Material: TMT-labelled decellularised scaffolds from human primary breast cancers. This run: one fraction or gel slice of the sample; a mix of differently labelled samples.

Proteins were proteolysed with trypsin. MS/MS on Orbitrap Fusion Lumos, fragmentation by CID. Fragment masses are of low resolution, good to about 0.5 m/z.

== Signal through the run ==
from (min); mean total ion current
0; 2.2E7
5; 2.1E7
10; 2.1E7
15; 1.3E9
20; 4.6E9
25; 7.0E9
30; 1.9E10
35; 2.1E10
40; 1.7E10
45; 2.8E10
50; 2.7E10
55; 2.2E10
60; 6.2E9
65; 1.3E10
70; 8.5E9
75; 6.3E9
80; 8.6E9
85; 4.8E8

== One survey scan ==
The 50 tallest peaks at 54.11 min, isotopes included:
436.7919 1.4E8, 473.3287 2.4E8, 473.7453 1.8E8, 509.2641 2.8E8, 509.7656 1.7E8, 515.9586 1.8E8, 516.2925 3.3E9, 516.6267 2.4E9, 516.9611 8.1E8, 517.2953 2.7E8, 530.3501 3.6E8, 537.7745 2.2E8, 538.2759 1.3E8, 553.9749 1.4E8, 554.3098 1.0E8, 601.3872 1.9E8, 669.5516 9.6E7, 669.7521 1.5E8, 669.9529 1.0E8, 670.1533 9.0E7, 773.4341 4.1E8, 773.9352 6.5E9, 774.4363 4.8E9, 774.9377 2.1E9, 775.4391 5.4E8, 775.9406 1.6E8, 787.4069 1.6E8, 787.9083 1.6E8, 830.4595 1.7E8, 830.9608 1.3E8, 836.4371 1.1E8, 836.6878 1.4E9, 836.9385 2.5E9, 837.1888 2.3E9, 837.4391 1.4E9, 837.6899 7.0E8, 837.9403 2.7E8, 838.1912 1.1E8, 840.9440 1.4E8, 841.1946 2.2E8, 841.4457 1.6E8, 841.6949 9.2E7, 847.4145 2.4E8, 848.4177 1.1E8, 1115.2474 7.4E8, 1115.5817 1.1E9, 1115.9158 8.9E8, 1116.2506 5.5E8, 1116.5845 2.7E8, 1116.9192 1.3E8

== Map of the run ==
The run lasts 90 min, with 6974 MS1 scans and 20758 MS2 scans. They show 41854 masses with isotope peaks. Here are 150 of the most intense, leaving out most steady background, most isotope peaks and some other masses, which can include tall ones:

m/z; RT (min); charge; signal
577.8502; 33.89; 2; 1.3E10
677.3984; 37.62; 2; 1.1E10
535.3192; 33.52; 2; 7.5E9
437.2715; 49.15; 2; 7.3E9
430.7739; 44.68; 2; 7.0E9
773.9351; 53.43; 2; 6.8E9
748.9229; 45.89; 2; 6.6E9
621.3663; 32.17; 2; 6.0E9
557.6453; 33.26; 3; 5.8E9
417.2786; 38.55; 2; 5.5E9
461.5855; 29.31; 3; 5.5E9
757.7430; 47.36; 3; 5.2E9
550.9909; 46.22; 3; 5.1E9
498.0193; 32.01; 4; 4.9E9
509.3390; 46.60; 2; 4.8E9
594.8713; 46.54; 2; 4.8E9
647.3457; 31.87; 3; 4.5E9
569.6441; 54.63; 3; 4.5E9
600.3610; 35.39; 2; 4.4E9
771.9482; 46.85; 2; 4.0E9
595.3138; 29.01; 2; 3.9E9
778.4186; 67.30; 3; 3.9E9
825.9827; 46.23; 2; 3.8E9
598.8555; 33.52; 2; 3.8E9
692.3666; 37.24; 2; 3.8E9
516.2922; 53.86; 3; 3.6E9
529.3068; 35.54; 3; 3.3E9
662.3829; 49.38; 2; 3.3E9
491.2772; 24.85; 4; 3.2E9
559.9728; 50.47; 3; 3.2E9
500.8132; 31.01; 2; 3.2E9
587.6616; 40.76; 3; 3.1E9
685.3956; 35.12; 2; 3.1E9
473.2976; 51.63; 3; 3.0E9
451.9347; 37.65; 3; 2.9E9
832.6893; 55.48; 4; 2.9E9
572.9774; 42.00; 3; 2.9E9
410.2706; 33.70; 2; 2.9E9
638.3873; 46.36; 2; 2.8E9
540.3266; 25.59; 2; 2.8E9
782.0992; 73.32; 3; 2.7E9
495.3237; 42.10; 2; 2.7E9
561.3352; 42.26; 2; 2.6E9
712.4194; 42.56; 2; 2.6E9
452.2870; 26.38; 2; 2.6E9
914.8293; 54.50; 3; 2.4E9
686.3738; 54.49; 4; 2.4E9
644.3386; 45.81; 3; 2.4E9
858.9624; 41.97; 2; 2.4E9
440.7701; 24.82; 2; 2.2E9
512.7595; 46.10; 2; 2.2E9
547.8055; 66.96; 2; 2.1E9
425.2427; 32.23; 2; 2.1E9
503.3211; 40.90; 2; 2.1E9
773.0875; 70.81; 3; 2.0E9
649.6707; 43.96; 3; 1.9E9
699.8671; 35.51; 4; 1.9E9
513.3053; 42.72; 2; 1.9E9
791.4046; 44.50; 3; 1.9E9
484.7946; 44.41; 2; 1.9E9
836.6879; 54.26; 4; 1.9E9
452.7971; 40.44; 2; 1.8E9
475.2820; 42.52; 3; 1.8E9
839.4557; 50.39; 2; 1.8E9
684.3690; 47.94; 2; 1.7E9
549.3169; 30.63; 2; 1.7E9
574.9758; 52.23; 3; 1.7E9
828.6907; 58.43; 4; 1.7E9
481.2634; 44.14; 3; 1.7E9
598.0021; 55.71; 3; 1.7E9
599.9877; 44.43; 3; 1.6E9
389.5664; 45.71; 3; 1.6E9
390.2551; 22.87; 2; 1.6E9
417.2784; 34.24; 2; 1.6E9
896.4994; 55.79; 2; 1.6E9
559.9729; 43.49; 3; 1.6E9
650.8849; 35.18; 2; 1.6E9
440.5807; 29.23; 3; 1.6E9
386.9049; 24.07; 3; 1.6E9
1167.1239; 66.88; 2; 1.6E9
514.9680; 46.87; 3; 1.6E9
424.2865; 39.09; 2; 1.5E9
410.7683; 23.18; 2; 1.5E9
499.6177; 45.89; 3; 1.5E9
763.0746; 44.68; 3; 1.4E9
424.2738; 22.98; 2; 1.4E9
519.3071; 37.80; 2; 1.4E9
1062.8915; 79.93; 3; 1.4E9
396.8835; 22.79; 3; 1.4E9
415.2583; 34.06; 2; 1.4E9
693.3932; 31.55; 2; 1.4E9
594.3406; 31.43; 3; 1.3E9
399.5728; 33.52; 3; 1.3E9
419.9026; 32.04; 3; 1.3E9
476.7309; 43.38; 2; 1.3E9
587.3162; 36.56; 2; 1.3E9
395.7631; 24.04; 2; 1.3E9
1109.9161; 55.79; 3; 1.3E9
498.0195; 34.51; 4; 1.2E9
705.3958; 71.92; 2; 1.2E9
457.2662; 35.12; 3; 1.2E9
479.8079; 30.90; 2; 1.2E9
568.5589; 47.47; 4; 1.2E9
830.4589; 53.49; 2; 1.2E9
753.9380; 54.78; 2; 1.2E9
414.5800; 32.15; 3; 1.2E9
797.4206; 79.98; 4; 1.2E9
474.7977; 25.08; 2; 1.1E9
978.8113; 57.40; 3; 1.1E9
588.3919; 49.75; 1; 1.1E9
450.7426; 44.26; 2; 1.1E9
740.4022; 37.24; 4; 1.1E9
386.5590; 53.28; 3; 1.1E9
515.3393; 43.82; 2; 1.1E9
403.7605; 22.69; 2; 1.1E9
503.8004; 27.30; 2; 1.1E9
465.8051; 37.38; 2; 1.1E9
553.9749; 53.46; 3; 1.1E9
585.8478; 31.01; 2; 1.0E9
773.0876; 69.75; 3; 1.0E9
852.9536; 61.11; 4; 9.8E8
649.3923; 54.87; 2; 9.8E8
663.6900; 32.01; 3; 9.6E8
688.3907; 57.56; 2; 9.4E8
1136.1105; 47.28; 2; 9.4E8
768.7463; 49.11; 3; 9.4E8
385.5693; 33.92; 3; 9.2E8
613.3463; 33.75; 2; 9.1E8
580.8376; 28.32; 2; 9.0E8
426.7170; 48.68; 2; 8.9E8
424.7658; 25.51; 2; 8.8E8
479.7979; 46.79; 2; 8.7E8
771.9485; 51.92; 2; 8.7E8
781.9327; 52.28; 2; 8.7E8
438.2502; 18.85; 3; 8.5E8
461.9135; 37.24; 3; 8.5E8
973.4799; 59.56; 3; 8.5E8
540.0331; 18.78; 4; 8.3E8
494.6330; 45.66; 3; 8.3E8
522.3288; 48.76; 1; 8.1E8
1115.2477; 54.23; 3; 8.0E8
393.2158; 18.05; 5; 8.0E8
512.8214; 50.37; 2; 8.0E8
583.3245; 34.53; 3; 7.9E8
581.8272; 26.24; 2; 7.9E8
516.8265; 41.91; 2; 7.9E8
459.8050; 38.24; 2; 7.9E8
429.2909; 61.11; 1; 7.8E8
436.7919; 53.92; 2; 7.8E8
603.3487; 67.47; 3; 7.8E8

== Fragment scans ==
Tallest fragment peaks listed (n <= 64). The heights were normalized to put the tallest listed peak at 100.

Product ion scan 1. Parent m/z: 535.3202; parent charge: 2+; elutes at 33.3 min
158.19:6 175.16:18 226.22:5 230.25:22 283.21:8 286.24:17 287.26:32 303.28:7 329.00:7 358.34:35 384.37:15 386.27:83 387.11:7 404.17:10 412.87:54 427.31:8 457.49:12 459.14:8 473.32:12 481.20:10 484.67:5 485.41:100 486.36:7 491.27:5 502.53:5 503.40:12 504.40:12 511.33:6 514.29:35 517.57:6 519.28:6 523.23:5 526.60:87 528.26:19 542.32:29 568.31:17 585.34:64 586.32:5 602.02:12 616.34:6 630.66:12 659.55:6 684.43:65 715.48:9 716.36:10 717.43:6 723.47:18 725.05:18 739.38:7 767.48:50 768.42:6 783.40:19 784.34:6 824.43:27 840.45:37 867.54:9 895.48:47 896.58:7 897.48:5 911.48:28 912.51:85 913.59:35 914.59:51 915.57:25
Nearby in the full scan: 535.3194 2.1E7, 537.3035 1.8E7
Ion assignments: 158.19: y1-NH3; 175.16: y1; 286.24: y3-NH3; 287.26: b1; 303.28: y3; 358.34: a2; 386.27: b2; 387.11: b2 iso1; 457.49: a3; 485.41: b3; 486.36: b3 iso1; 511.33: y5-NH3; 526.60: parent-H2O^2; 528.26: y5; 542.32: b4; 568.31: y6-NH3; 585.34: y6; 586.32: y6 iso1; 684.43: y7; 767.48: b6; 768.42: b6 iso1; 783.40: y8; 784.34: y8 iso1; 824.43: b7; 867.54: a8; 895.48: b8; 896.58: b8 iso1
Top candidate: [+229.1629]-GVVGPQGAR
Estimated confidence: 0.99
From: Collagen alpha-2(I) chain (COL1A2, P08123)

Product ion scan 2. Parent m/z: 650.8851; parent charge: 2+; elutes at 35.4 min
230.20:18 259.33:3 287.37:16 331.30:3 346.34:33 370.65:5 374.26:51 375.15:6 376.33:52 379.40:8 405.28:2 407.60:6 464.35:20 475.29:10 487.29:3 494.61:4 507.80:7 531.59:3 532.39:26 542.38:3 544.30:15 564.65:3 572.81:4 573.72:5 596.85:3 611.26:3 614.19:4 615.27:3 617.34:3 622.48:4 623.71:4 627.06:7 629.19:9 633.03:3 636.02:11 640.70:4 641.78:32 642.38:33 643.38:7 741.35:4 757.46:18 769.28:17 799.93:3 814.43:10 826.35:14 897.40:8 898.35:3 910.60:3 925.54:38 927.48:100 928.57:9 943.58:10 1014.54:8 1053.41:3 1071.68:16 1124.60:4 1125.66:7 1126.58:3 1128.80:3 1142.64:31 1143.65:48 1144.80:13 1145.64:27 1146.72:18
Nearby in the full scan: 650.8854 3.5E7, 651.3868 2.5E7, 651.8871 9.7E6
Ion assignments: 259.33: a1; 287.37: b1; 346.34: a2; 374.26: b2; 375.15: b2 iso1; 376.33: y1; 379.40: y5^2; 464.35: y7^2; 475.29: y2; 487.29: b3; 507.80: y8^2; 532.39: y3; 544.30: b4; 641.78: parent-H2O^2; 757.46: y5; 769.28: b6; 814.43: y6; 826.35: b7; 910.60: y7-NH3; 925.54: b8; 927.48: y7; 928.57: y7 iso1; 1014.54: y8
Top candidate: [+229.1629]-GSP[+15.9949]GPQGVK[+229.1629]
Estimated confidence: 0.90
From: Collagen alpha-1(III) chain (COL3A1, P02461)

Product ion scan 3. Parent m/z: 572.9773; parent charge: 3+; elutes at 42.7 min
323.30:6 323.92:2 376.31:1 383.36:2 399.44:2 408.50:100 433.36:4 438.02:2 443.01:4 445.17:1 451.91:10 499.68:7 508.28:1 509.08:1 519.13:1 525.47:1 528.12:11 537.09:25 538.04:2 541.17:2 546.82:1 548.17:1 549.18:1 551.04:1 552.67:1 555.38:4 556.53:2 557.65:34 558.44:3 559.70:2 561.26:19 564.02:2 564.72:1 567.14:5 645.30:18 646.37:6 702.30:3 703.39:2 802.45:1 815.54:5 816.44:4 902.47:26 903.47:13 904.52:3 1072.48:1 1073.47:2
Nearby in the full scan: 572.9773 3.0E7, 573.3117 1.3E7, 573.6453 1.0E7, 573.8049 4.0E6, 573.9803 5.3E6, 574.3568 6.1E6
Ion assignments: 408.50: y6^2; 537.09: y8^2 or b8^2; 567.14: parent-H2O^3; 645.30: y4; 646.37: y4 iso1; 702.30: y5; 1072.48: b8
Top candidate: [+229.1629]-ETPSQENGPTAK[+229.1629]
Estimated confidence: 0.95
From: Protein phosphatase 1G (PPM1G, O15355)

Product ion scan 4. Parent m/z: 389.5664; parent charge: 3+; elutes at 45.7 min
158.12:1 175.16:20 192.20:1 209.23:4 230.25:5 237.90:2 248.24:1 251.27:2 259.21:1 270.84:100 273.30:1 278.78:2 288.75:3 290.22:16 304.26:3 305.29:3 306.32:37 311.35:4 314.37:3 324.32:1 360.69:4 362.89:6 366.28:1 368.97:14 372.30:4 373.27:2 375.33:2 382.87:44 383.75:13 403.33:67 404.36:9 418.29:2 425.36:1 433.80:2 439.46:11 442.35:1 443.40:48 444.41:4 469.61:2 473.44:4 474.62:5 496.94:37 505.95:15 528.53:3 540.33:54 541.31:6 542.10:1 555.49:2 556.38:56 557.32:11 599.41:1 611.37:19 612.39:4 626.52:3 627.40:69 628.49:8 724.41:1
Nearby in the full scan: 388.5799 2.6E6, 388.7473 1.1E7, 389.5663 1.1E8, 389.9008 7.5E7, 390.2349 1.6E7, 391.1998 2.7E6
Ion assignments: 175.16: y1; 270.84: y4^2; 290.22: y2; 305.29: b5-H2O^2; 306.32: y5^2; 314.37: b5^2; 362.89: y6^2; 372.30: b2; 382.87: b6^2; 403.33: y3; 404.36: y3 iso1; 439.46: b7^2; 443.40: b3; 444.41: b3 iso1; 496.94: b8^2; 540.33: y4; 541.31: y4 iso1; 556.38: b4; 557.32: b4 iso1; 611.37: y5; 612.39: y5 iso1; 627.40: b5; 628.49: b5 iso1; 724.41: y6
Top candidate: [+229.1629]-AAALAHLDR
Estimated confidence: 0.99
From: Amine oxidase [copper-containing] 2 (AOC2, O75106) (or a close relative)

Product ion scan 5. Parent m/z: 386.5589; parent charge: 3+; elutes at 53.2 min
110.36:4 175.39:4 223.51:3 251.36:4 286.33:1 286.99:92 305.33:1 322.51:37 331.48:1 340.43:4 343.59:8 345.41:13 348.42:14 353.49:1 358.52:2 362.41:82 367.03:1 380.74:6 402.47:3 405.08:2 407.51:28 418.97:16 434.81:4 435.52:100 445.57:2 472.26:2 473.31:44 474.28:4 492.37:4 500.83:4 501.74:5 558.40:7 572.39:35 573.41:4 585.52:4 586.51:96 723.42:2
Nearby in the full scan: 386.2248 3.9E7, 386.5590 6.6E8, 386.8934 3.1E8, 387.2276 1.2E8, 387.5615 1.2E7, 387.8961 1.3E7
Ion assignments: 110.36: immonium H; 175.39: y1; 286.99: y4^2; 322.51: y2; 343.59: y5^2; 345.41: b1; 362.41: b5^2; 402.47: b2; 407.51: y7^2; 418.97: b6^2; 435.52: y3; 445.57: a3; 473.31: b3; 474.28: b3 iso1; 492.37: b7^2; 572.39: y4; 573.41: y4 iso1; 586.51: b4; 723.42: b5
Top candidate: [+229.1629]-N[+0.9840]GAIHIFR
Estimated confidence: 0.98
From: Periostin (POSTN, Q15063)

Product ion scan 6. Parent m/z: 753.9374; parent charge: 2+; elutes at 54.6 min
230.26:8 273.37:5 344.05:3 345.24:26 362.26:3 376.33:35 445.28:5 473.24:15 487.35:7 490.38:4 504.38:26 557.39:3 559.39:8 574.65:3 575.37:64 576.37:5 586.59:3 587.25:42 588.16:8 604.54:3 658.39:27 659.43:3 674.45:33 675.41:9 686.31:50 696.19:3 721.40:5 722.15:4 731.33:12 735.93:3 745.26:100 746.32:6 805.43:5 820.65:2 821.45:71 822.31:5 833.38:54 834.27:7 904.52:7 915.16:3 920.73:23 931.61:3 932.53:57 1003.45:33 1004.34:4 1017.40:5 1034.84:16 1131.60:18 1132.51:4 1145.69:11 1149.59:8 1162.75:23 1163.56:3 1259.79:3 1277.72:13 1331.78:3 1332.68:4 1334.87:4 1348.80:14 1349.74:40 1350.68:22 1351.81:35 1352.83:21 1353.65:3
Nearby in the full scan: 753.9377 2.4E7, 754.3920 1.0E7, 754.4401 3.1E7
Ion assignments: 345.24: b1; 376.33: y1; 445.28: a2; 473.24: b2; 487.35: y2-NH3; 504.38: y2; 557.39: y3-H2O; 559.39: a3; 575.37: y3; 576.37: y3 iso1; 587.25: b3; 588.16: b3 iso1; 658.39: a4; 674.45: y4; 675.41: y4 iso1; 686.31: b4; 745.26: parent-H2O^2; 805.43: a5; 821.45: y5; 822.31: y5 iso1; 833.38: b5; 834.27: b5 iso1; 904.52: a6; 920.73: y6; 932.53: b6; 1003.45: b7; 1004.34: b7 iso1; 1034.84: y7; 1131.60: b8; 1132.51: b8 iso1; 1145.69: y8-NH3; 1162.75: y8; 1163.56: y8 iso1
Top candidate: [+229.1629]-DQNVFVAQK[+229.1629]
Estimated confidence: 0.99
From: Collagen alpha-3(VI) chain (COL6A3, P12111)

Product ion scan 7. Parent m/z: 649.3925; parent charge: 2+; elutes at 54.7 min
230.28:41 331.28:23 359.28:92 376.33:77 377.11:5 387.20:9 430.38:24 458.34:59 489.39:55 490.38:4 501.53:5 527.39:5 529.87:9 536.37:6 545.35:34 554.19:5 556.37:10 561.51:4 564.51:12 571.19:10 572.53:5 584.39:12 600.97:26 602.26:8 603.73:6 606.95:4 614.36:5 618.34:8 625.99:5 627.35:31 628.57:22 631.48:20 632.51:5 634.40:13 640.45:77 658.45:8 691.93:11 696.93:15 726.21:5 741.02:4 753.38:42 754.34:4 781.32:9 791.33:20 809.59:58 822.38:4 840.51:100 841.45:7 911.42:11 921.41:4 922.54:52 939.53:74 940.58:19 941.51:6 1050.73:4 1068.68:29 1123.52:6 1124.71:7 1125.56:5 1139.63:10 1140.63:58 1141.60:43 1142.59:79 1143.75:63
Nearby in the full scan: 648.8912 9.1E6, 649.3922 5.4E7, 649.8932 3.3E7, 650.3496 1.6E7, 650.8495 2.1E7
Ion assignments: 331.28: a1; 359.28: b1; 376.33: y1; 430.38: a2; 458.34: b2; 489.39: y2; 490.38: y2 iso1; 527.39: b3-H2O; 545.35: b3; 634.40: y3-H2O; 640.45: parent-H2O^2; 753.38: y4; 754.34: y4 iso1; 809.59: b5; 840.51: y5; 841.45: y5 iso1; 922.54: b6; 939.53: y6; 940.58: y6 iso1
Top candidate: [+229.1629]-EVSTYIK[+229.1629]
Estimated confidence: 0.90
From: Elongation factor 1-alpha 1 (EEF1A1, P68104) (or a close relative)

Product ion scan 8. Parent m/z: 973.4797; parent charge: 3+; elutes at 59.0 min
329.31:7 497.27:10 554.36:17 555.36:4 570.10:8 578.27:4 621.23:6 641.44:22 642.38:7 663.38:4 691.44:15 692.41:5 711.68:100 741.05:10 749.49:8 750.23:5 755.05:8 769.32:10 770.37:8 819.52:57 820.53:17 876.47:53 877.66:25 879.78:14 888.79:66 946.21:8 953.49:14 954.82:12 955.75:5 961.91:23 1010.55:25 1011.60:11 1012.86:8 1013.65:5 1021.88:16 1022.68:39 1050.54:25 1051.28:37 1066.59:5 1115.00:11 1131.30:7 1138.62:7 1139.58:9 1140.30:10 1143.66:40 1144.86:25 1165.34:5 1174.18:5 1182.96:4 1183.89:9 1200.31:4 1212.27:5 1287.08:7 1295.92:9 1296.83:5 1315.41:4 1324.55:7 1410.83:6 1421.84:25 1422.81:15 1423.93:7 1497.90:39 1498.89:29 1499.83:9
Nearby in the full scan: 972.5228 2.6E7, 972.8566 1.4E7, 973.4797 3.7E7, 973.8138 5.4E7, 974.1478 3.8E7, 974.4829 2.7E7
Ion assignments: 329.31: y3; 497.27: y5; 554.36: y6; 555.36: y6 iso1; 570.10: y13^2; 578.27: b4; 641.44: y7; 642.38: y7 iso1; 691.44: b5; 692.41: b5 iso1; 711.68: y16^2; 755.05: y17^2; 769.32: y9; 819.52: b6; 820.53: b6 iso1; 876.47: b7; 877.66: b7 iso1; 888.79: y20^2; 946.21: b18-H2O^2; 953.49: y11; 954.82: b18^2; 1010.55: y12; 1011.60: y12 iso1; 1021.88: y23^2; 1050.54: y24^2; 1066.59: b21-H2O^2; 1115.00: y25^2; 1138.62: y13; 1139.58: b23^2; 1143.66: b10; 1174.18: b24-H2O^2; 1295.92: b27^2; 1315.41: b28-H2O^2; 1410.83: b13; 1421.84: y16; 1422.81: y16 iso1; 1497.90: b14; 1498.89: b14 iso1
Top candidate: [+229.1629]-GFSGLQGPP[+15.9949]GPP[+15.9949]GSPGEQGPSGASGPAGPR
Estimated confidence: 0.65
Other contenders: none of these, probability 0.35
From: Collagen alpha-1(I) chain (COL1A1, P02452), if the peptide is right

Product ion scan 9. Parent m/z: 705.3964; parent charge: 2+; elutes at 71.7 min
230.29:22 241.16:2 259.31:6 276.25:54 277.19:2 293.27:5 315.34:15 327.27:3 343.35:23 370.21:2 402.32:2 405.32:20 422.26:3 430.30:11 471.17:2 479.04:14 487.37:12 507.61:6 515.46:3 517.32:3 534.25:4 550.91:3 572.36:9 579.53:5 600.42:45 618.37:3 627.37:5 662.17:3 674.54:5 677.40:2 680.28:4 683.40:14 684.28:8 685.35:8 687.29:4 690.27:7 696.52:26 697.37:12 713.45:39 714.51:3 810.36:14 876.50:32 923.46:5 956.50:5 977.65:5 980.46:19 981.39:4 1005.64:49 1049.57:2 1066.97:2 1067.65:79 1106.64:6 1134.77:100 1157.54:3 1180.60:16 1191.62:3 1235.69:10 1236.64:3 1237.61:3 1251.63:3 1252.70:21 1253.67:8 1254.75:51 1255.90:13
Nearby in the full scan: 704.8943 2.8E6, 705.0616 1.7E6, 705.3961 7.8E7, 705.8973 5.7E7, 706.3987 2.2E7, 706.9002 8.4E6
Ion assignments: 276.25: y2; 315.34: a1; 343.35: b1; 402.32: a2; 405.32: y3; 430.30: b2; 487.37: b3; 517.32: y4-NH3; 572.36: a4; 600.42: b4; 680.28: y5-NH3; 696.52: parent-H2O^2; 697.37: y5; 713.45: b5; 714.51: b5 iso1; 810.36: y6; 876.50: b6; 923.46: y7; 977.65: a7; 980.46: y8; 981.39: y8 iso1; 1005.64: b7; 1049.57: y9-H2O; 1067.65: y9; 1106.64: a8; 1134.77: b8; 1235.69: b9; 1236.64: b9 iso1
Top candidate: [+229.1629]-ISGLIYEETR
Estimated confidence: 0.99
From: Histone H4 (H4C1, P62805)

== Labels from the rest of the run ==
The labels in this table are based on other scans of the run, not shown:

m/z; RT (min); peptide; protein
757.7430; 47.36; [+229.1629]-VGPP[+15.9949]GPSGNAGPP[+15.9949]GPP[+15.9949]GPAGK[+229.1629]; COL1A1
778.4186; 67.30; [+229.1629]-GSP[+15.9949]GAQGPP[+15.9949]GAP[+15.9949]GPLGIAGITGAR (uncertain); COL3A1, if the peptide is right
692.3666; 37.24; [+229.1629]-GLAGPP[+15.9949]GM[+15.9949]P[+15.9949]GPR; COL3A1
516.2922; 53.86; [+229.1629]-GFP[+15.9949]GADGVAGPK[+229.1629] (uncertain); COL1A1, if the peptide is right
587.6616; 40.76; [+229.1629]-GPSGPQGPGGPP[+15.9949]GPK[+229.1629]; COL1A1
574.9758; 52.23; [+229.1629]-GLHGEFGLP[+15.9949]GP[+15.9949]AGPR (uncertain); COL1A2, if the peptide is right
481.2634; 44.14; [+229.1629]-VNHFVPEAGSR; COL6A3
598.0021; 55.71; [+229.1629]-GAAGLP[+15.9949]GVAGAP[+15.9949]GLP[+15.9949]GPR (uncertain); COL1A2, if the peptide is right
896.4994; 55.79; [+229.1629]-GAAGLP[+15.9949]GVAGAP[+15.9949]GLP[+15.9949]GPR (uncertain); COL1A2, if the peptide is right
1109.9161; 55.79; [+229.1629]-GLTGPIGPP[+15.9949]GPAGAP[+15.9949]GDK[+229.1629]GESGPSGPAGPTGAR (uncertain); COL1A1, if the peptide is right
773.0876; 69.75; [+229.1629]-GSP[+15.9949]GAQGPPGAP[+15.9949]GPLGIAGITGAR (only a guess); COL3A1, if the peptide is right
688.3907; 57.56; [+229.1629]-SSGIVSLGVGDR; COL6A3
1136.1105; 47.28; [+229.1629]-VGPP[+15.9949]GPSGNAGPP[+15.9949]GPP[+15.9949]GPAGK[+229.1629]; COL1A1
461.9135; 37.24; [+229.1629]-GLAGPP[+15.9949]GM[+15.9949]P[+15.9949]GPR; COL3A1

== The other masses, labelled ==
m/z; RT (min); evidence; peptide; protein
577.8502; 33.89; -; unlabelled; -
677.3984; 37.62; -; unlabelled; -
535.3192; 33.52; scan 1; [+229.1629]-GVVGPQGAR; COL1A2
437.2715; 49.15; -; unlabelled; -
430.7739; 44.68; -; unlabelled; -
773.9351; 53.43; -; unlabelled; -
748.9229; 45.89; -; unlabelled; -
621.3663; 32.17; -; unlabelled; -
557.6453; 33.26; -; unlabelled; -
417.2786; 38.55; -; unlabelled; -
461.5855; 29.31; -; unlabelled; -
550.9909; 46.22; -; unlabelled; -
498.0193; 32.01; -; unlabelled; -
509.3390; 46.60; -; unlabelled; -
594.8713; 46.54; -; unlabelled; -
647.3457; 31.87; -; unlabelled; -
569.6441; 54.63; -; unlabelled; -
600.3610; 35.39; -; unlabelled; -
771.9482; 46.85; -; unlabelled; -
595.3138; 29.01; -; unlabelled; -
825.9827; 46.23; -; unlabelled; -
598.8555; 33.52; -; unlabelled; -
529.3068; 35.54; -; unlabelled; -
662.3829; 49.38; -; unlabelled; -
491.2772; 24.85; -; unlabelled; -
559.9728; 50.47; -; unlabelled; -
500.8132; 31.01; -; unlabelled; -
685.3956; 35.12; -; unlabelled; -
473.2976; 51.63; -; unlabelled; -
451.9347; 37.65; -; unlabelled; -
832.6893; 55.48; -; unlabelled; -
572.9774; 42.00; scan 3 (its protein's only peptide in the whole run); [+229.1629]-ETPSQENGPTAK[+229.1629]; PPM1G (rests on one peptide)
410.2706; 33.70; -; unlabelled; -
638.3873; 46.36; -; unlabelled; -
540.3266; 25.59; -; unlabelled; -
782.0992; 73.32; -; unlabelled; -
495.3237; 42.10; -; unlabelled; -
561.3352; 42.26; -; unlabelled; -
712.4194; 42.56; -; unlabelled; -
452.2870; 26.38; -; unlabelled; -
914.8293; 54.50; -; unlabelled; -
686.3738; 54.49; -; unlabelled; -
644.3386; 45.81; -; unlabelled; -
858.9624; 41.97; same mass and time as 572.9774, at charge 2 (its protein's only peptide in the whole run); [+229.1629]-ETPSQENGPTAK[+229.1629]; PPM1G (rests on one peptide)
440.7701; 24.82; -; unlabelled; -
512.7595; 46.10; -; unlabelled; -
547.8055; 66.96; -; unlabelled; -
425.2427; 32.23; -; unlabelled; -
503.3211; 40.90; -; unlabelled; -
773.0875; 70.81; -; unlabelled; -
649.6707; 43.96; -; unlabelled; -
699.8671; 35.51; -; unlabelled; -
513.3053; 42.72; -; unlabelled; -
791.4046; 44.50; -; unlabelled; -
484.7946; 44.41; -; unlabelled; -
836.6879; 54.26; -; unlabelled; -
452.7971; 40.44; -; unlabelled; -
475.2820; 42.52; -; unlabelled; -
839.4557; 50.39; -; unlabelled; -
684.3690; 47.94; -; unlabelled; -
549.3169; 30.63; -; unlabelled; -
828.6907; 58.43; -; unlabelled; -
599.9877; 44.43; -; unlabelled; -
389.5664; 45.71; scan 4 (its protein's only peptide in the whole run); [+229.1629]-AAALAHLDR; AOC2 (or a close relative) (rests on one peptide)
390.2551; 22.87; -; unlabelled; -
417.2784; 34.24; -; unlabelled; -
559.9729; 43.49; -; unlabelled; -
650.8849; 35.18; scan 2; [+229.1629]-GSP[+15.9949]GPQGVK[+229.1629]; COL3A1
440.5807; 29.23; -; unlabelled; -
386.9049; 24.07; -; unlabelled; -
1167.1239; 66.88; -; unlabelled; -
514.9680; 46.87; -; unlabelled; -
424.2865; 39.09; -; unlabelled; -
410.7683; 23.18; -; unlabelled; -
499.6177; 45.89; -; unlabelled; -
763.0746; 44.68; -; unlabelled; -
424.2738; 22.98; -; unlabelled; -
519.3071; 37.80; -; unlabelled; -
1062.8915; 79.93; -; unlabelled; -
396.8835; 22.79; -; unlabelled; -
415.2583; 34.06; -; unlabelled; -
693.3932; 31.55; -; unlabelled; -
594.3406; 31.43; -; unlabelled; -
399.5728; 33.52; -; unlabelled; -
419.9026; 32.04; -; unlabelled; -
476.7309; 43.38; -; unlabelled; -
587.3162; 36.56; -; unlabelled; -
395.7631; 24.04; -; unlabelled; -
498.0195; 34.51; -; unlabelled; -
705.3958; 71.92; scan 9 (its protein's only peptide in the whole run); [+229.1629]-ISGLIYEETR; H4C1 (rests on one peptide)
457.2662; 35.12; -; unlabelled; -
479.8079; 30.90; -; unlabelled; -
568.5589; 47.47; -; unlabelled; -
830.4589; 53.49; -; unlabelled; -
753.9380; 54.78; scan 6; [+229.1629]-DQNVFVAQK[+229.1629]; COL6A3
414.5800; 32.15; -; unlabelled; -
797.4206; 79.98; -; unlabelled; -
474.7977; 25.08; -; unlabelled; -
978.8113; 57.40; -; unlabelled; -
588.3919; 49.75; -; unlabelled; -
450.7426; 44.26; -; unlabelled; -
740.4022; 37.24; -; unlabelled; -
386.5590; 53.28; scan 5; [+229.1629]-N[+0.9840]GAIHIFR; POSTN
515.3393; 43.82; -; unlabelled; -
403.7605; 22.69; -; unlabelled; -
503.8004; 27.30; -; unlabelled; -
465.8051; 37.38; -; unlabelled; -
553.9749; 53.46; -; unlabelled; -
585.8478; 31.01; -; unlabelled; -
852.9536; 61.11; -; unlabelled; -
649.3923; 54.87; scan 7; [+229.1629]-EVSTYIK[+229.1629]; EEF1A1 (or a close relative)
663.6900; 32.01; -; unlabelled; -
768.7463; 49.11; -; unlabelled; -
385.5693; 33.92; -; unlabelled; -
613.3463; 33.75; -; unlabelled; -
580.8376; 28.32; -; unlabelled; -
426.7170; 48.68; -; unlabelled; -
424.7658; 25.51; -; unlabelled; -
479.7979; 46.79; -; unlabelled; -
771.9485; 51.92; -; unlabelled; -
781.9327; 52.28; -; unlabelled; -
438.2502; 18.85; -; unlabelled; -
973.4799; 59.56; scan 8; [+229.1629]-GFSGLQGPP[+15.9949]GPP[+15.9949]GSPGEQGPSGASGPAGPR (uncertain); COL1A1, if the peptide is right
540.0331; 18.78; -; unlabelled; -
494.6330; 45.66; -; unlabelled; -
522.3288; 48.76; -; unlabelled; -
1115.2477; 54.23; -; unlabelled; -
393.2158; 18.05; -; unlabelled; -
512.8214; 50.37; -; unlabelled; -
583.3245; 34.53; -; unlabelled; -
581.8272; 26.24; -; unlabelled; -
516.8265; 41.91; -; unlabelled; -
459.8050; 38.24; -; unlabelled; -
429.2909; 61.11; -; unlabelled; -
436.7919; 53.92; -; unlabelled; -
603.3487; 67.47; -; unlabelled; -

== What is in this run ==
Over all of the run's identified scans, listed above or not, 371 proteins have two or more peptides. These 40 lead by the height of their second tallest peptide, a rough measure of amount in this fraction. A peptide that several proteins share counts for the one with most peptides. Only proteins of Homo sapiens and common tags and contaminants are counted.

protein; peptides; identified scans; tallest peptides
Collagen alpha-1(I) chain (COL1A1, P02452); 36; 78; 3.6E9 3.1E9 1.3E9
Collagen alpha-2(I) chain (COL1A2, P08123); 26; 44; 7.5E9 1.7E9 1.6E9
Collagen alpha-1(III) chain (COL3A1, P02461); 22; 43; 3.9E9 1.6E9 8.5E8
Collagen alpha-3(VI) chain (COL6A3, P12111); 35; 47; 1.7E9 1.2E9 9.4E8
Keratin, type II cytoskeletal 1 (KRT1, P04264), a common contaminant; 18; 21; 7.4E8 6.7E8 2.7E8
Collagen alpha-2(VI) chain (COL6A2, P12110); 11; 17; 7.8E8 5.7E8 8.6E7
Fibronectin (FN1, P02751); 19; 20; 6.3E8 5.2E8 2.9E8
Collagen alpha-1(XII) chain (COL12A1, Q99715); 33; 36; 6.1E8 3.7E8 1.7E8
Fibrillin-1 (FBN1, P35555); 20; 27; 4.0E8 3.6E8 2.5E8
Periostin (POSTN, Q15063); 18; 30; 1.1E9 3.4E8 2.9E8
Keratin, type II cytoskeletal 2 epidermal (KRT2, P35908), a common contaminant; 11; 12; 2.1E8 1.7E8 1.2E8
Collagen alpha-1(VI) chain (COL6A1, P12109); 13; 15; 5.0E8 1.6E8 3.3E7
Lumican (LUM, P51884); 3; 7; 7.2E8 1.6E8 0
Keratin, type I cytoskeletal 9 (KRT9, P35527), a common contaminant; 8; 8; 3.8E8 1.5E8 9.0E7
Transforming growth factor-beta-induced protein ig-h3 (TGFBI, Q15582); 3; 3; 1.7E8 1.5E8 5.8E7
Basement membrane-specific heparan sulfate proteoglycan core protein (HSPG2, P98160); 24; 24; 2.0E8 1.3E8 1.3E8
Collagen alpha-1(XIV) chain (COL14A1, Q05707); 9; 11; 2.1E8 1.2E8 8.0E7
B-cell receptor-associated protein 31 (BCAP31, P51572); 6; 6; 1.6E8 1.2E8 3.8E7
Histone H3.3 (H3-3A, P84243); 4; 6; 1.8E9 1.2E8 7.7E7
Cofilin-1 (CFL1, P23528); 2; 4; 1.3E8 1.2E8
Decorin (DCN, P07585); 7; 14; 3.3E8 1.1E8 8.2E7
Eukaryotic initiation factor 4A-I (EIF4A1, P60842); 4; 4; 1.2E8 1.1E8 6.8E7
Non-selective voltage-gated ion channel VDAC1 (VDAC1, P21796); 3; 3; 3.8E8 1.1E8 0
Apolipoprotein D (APOD, P05090); 2; 2; 2.2E8 1.1E8
Albumin (ALB, P02768); 8; 10; 1.7E8 1.0E8 7.7E7
Prohibitin-2 (PHB2, Q99623); 5; 5; 1.9E8 9.8E7 5.7E7
Fibulin-1 (FBLN1, P23142); 6; 7; 1.2E8 9.4E7 5.3E7
Clathrin heavy chain 1 (CLTC, Q00610); 6; 6; 1.0E8 8.7E7 1.3E7
Ras-related protein Rab-1A (RAB1A, P62820); 3; 3; 1.9E8 8.3E7 9.1E5
Collagen alpha-1(V) chain (COL5A1, P20908); 4; 5; 1.2E8 8.1E7 6.9E7
Fibrinogen gamma chain (FGG, P02679); 9; 13; 9.9E7 7.9E7 3.8E7
Dermatopontin (DPT, Q07507); 3; 5; 9.9E7 7.8E7 2.8E7
Actin, cytoplasmic 2 (ACTG1, P63261) (or a close relative); 11; 19; 3.3E8 7.5E7 3.7E7
Peroxisomal multifunctional enzyme type 2 (HSD17B4, P51659); 5; 5; 1.3E8 7.1E7 2.3E7
Collagen alpha-2(IV) chain (COL4A2, P08572); 6; 8; 1.9E8 6.9E7 6.5E7
Asporin (ASPN, Q9BXN1); 6; 7; 2.6E8 6.9E7 6.7E7
Translocator protein (TSPO, P30536); 2; 2; 1.9E8 6.2E7
Matrix-remodeling-associated protein 5 (MXRA5, Q9NR99); 4; 4; 7.1E7 6.1E7 1.2E7
Vimentin (VIM, P08670); 3; 3; 1.8E8 6.1E7 0
Prohibitin 1 (PHB1, P35232); 4; 4; 1.9E8 6.0E7 3.4E7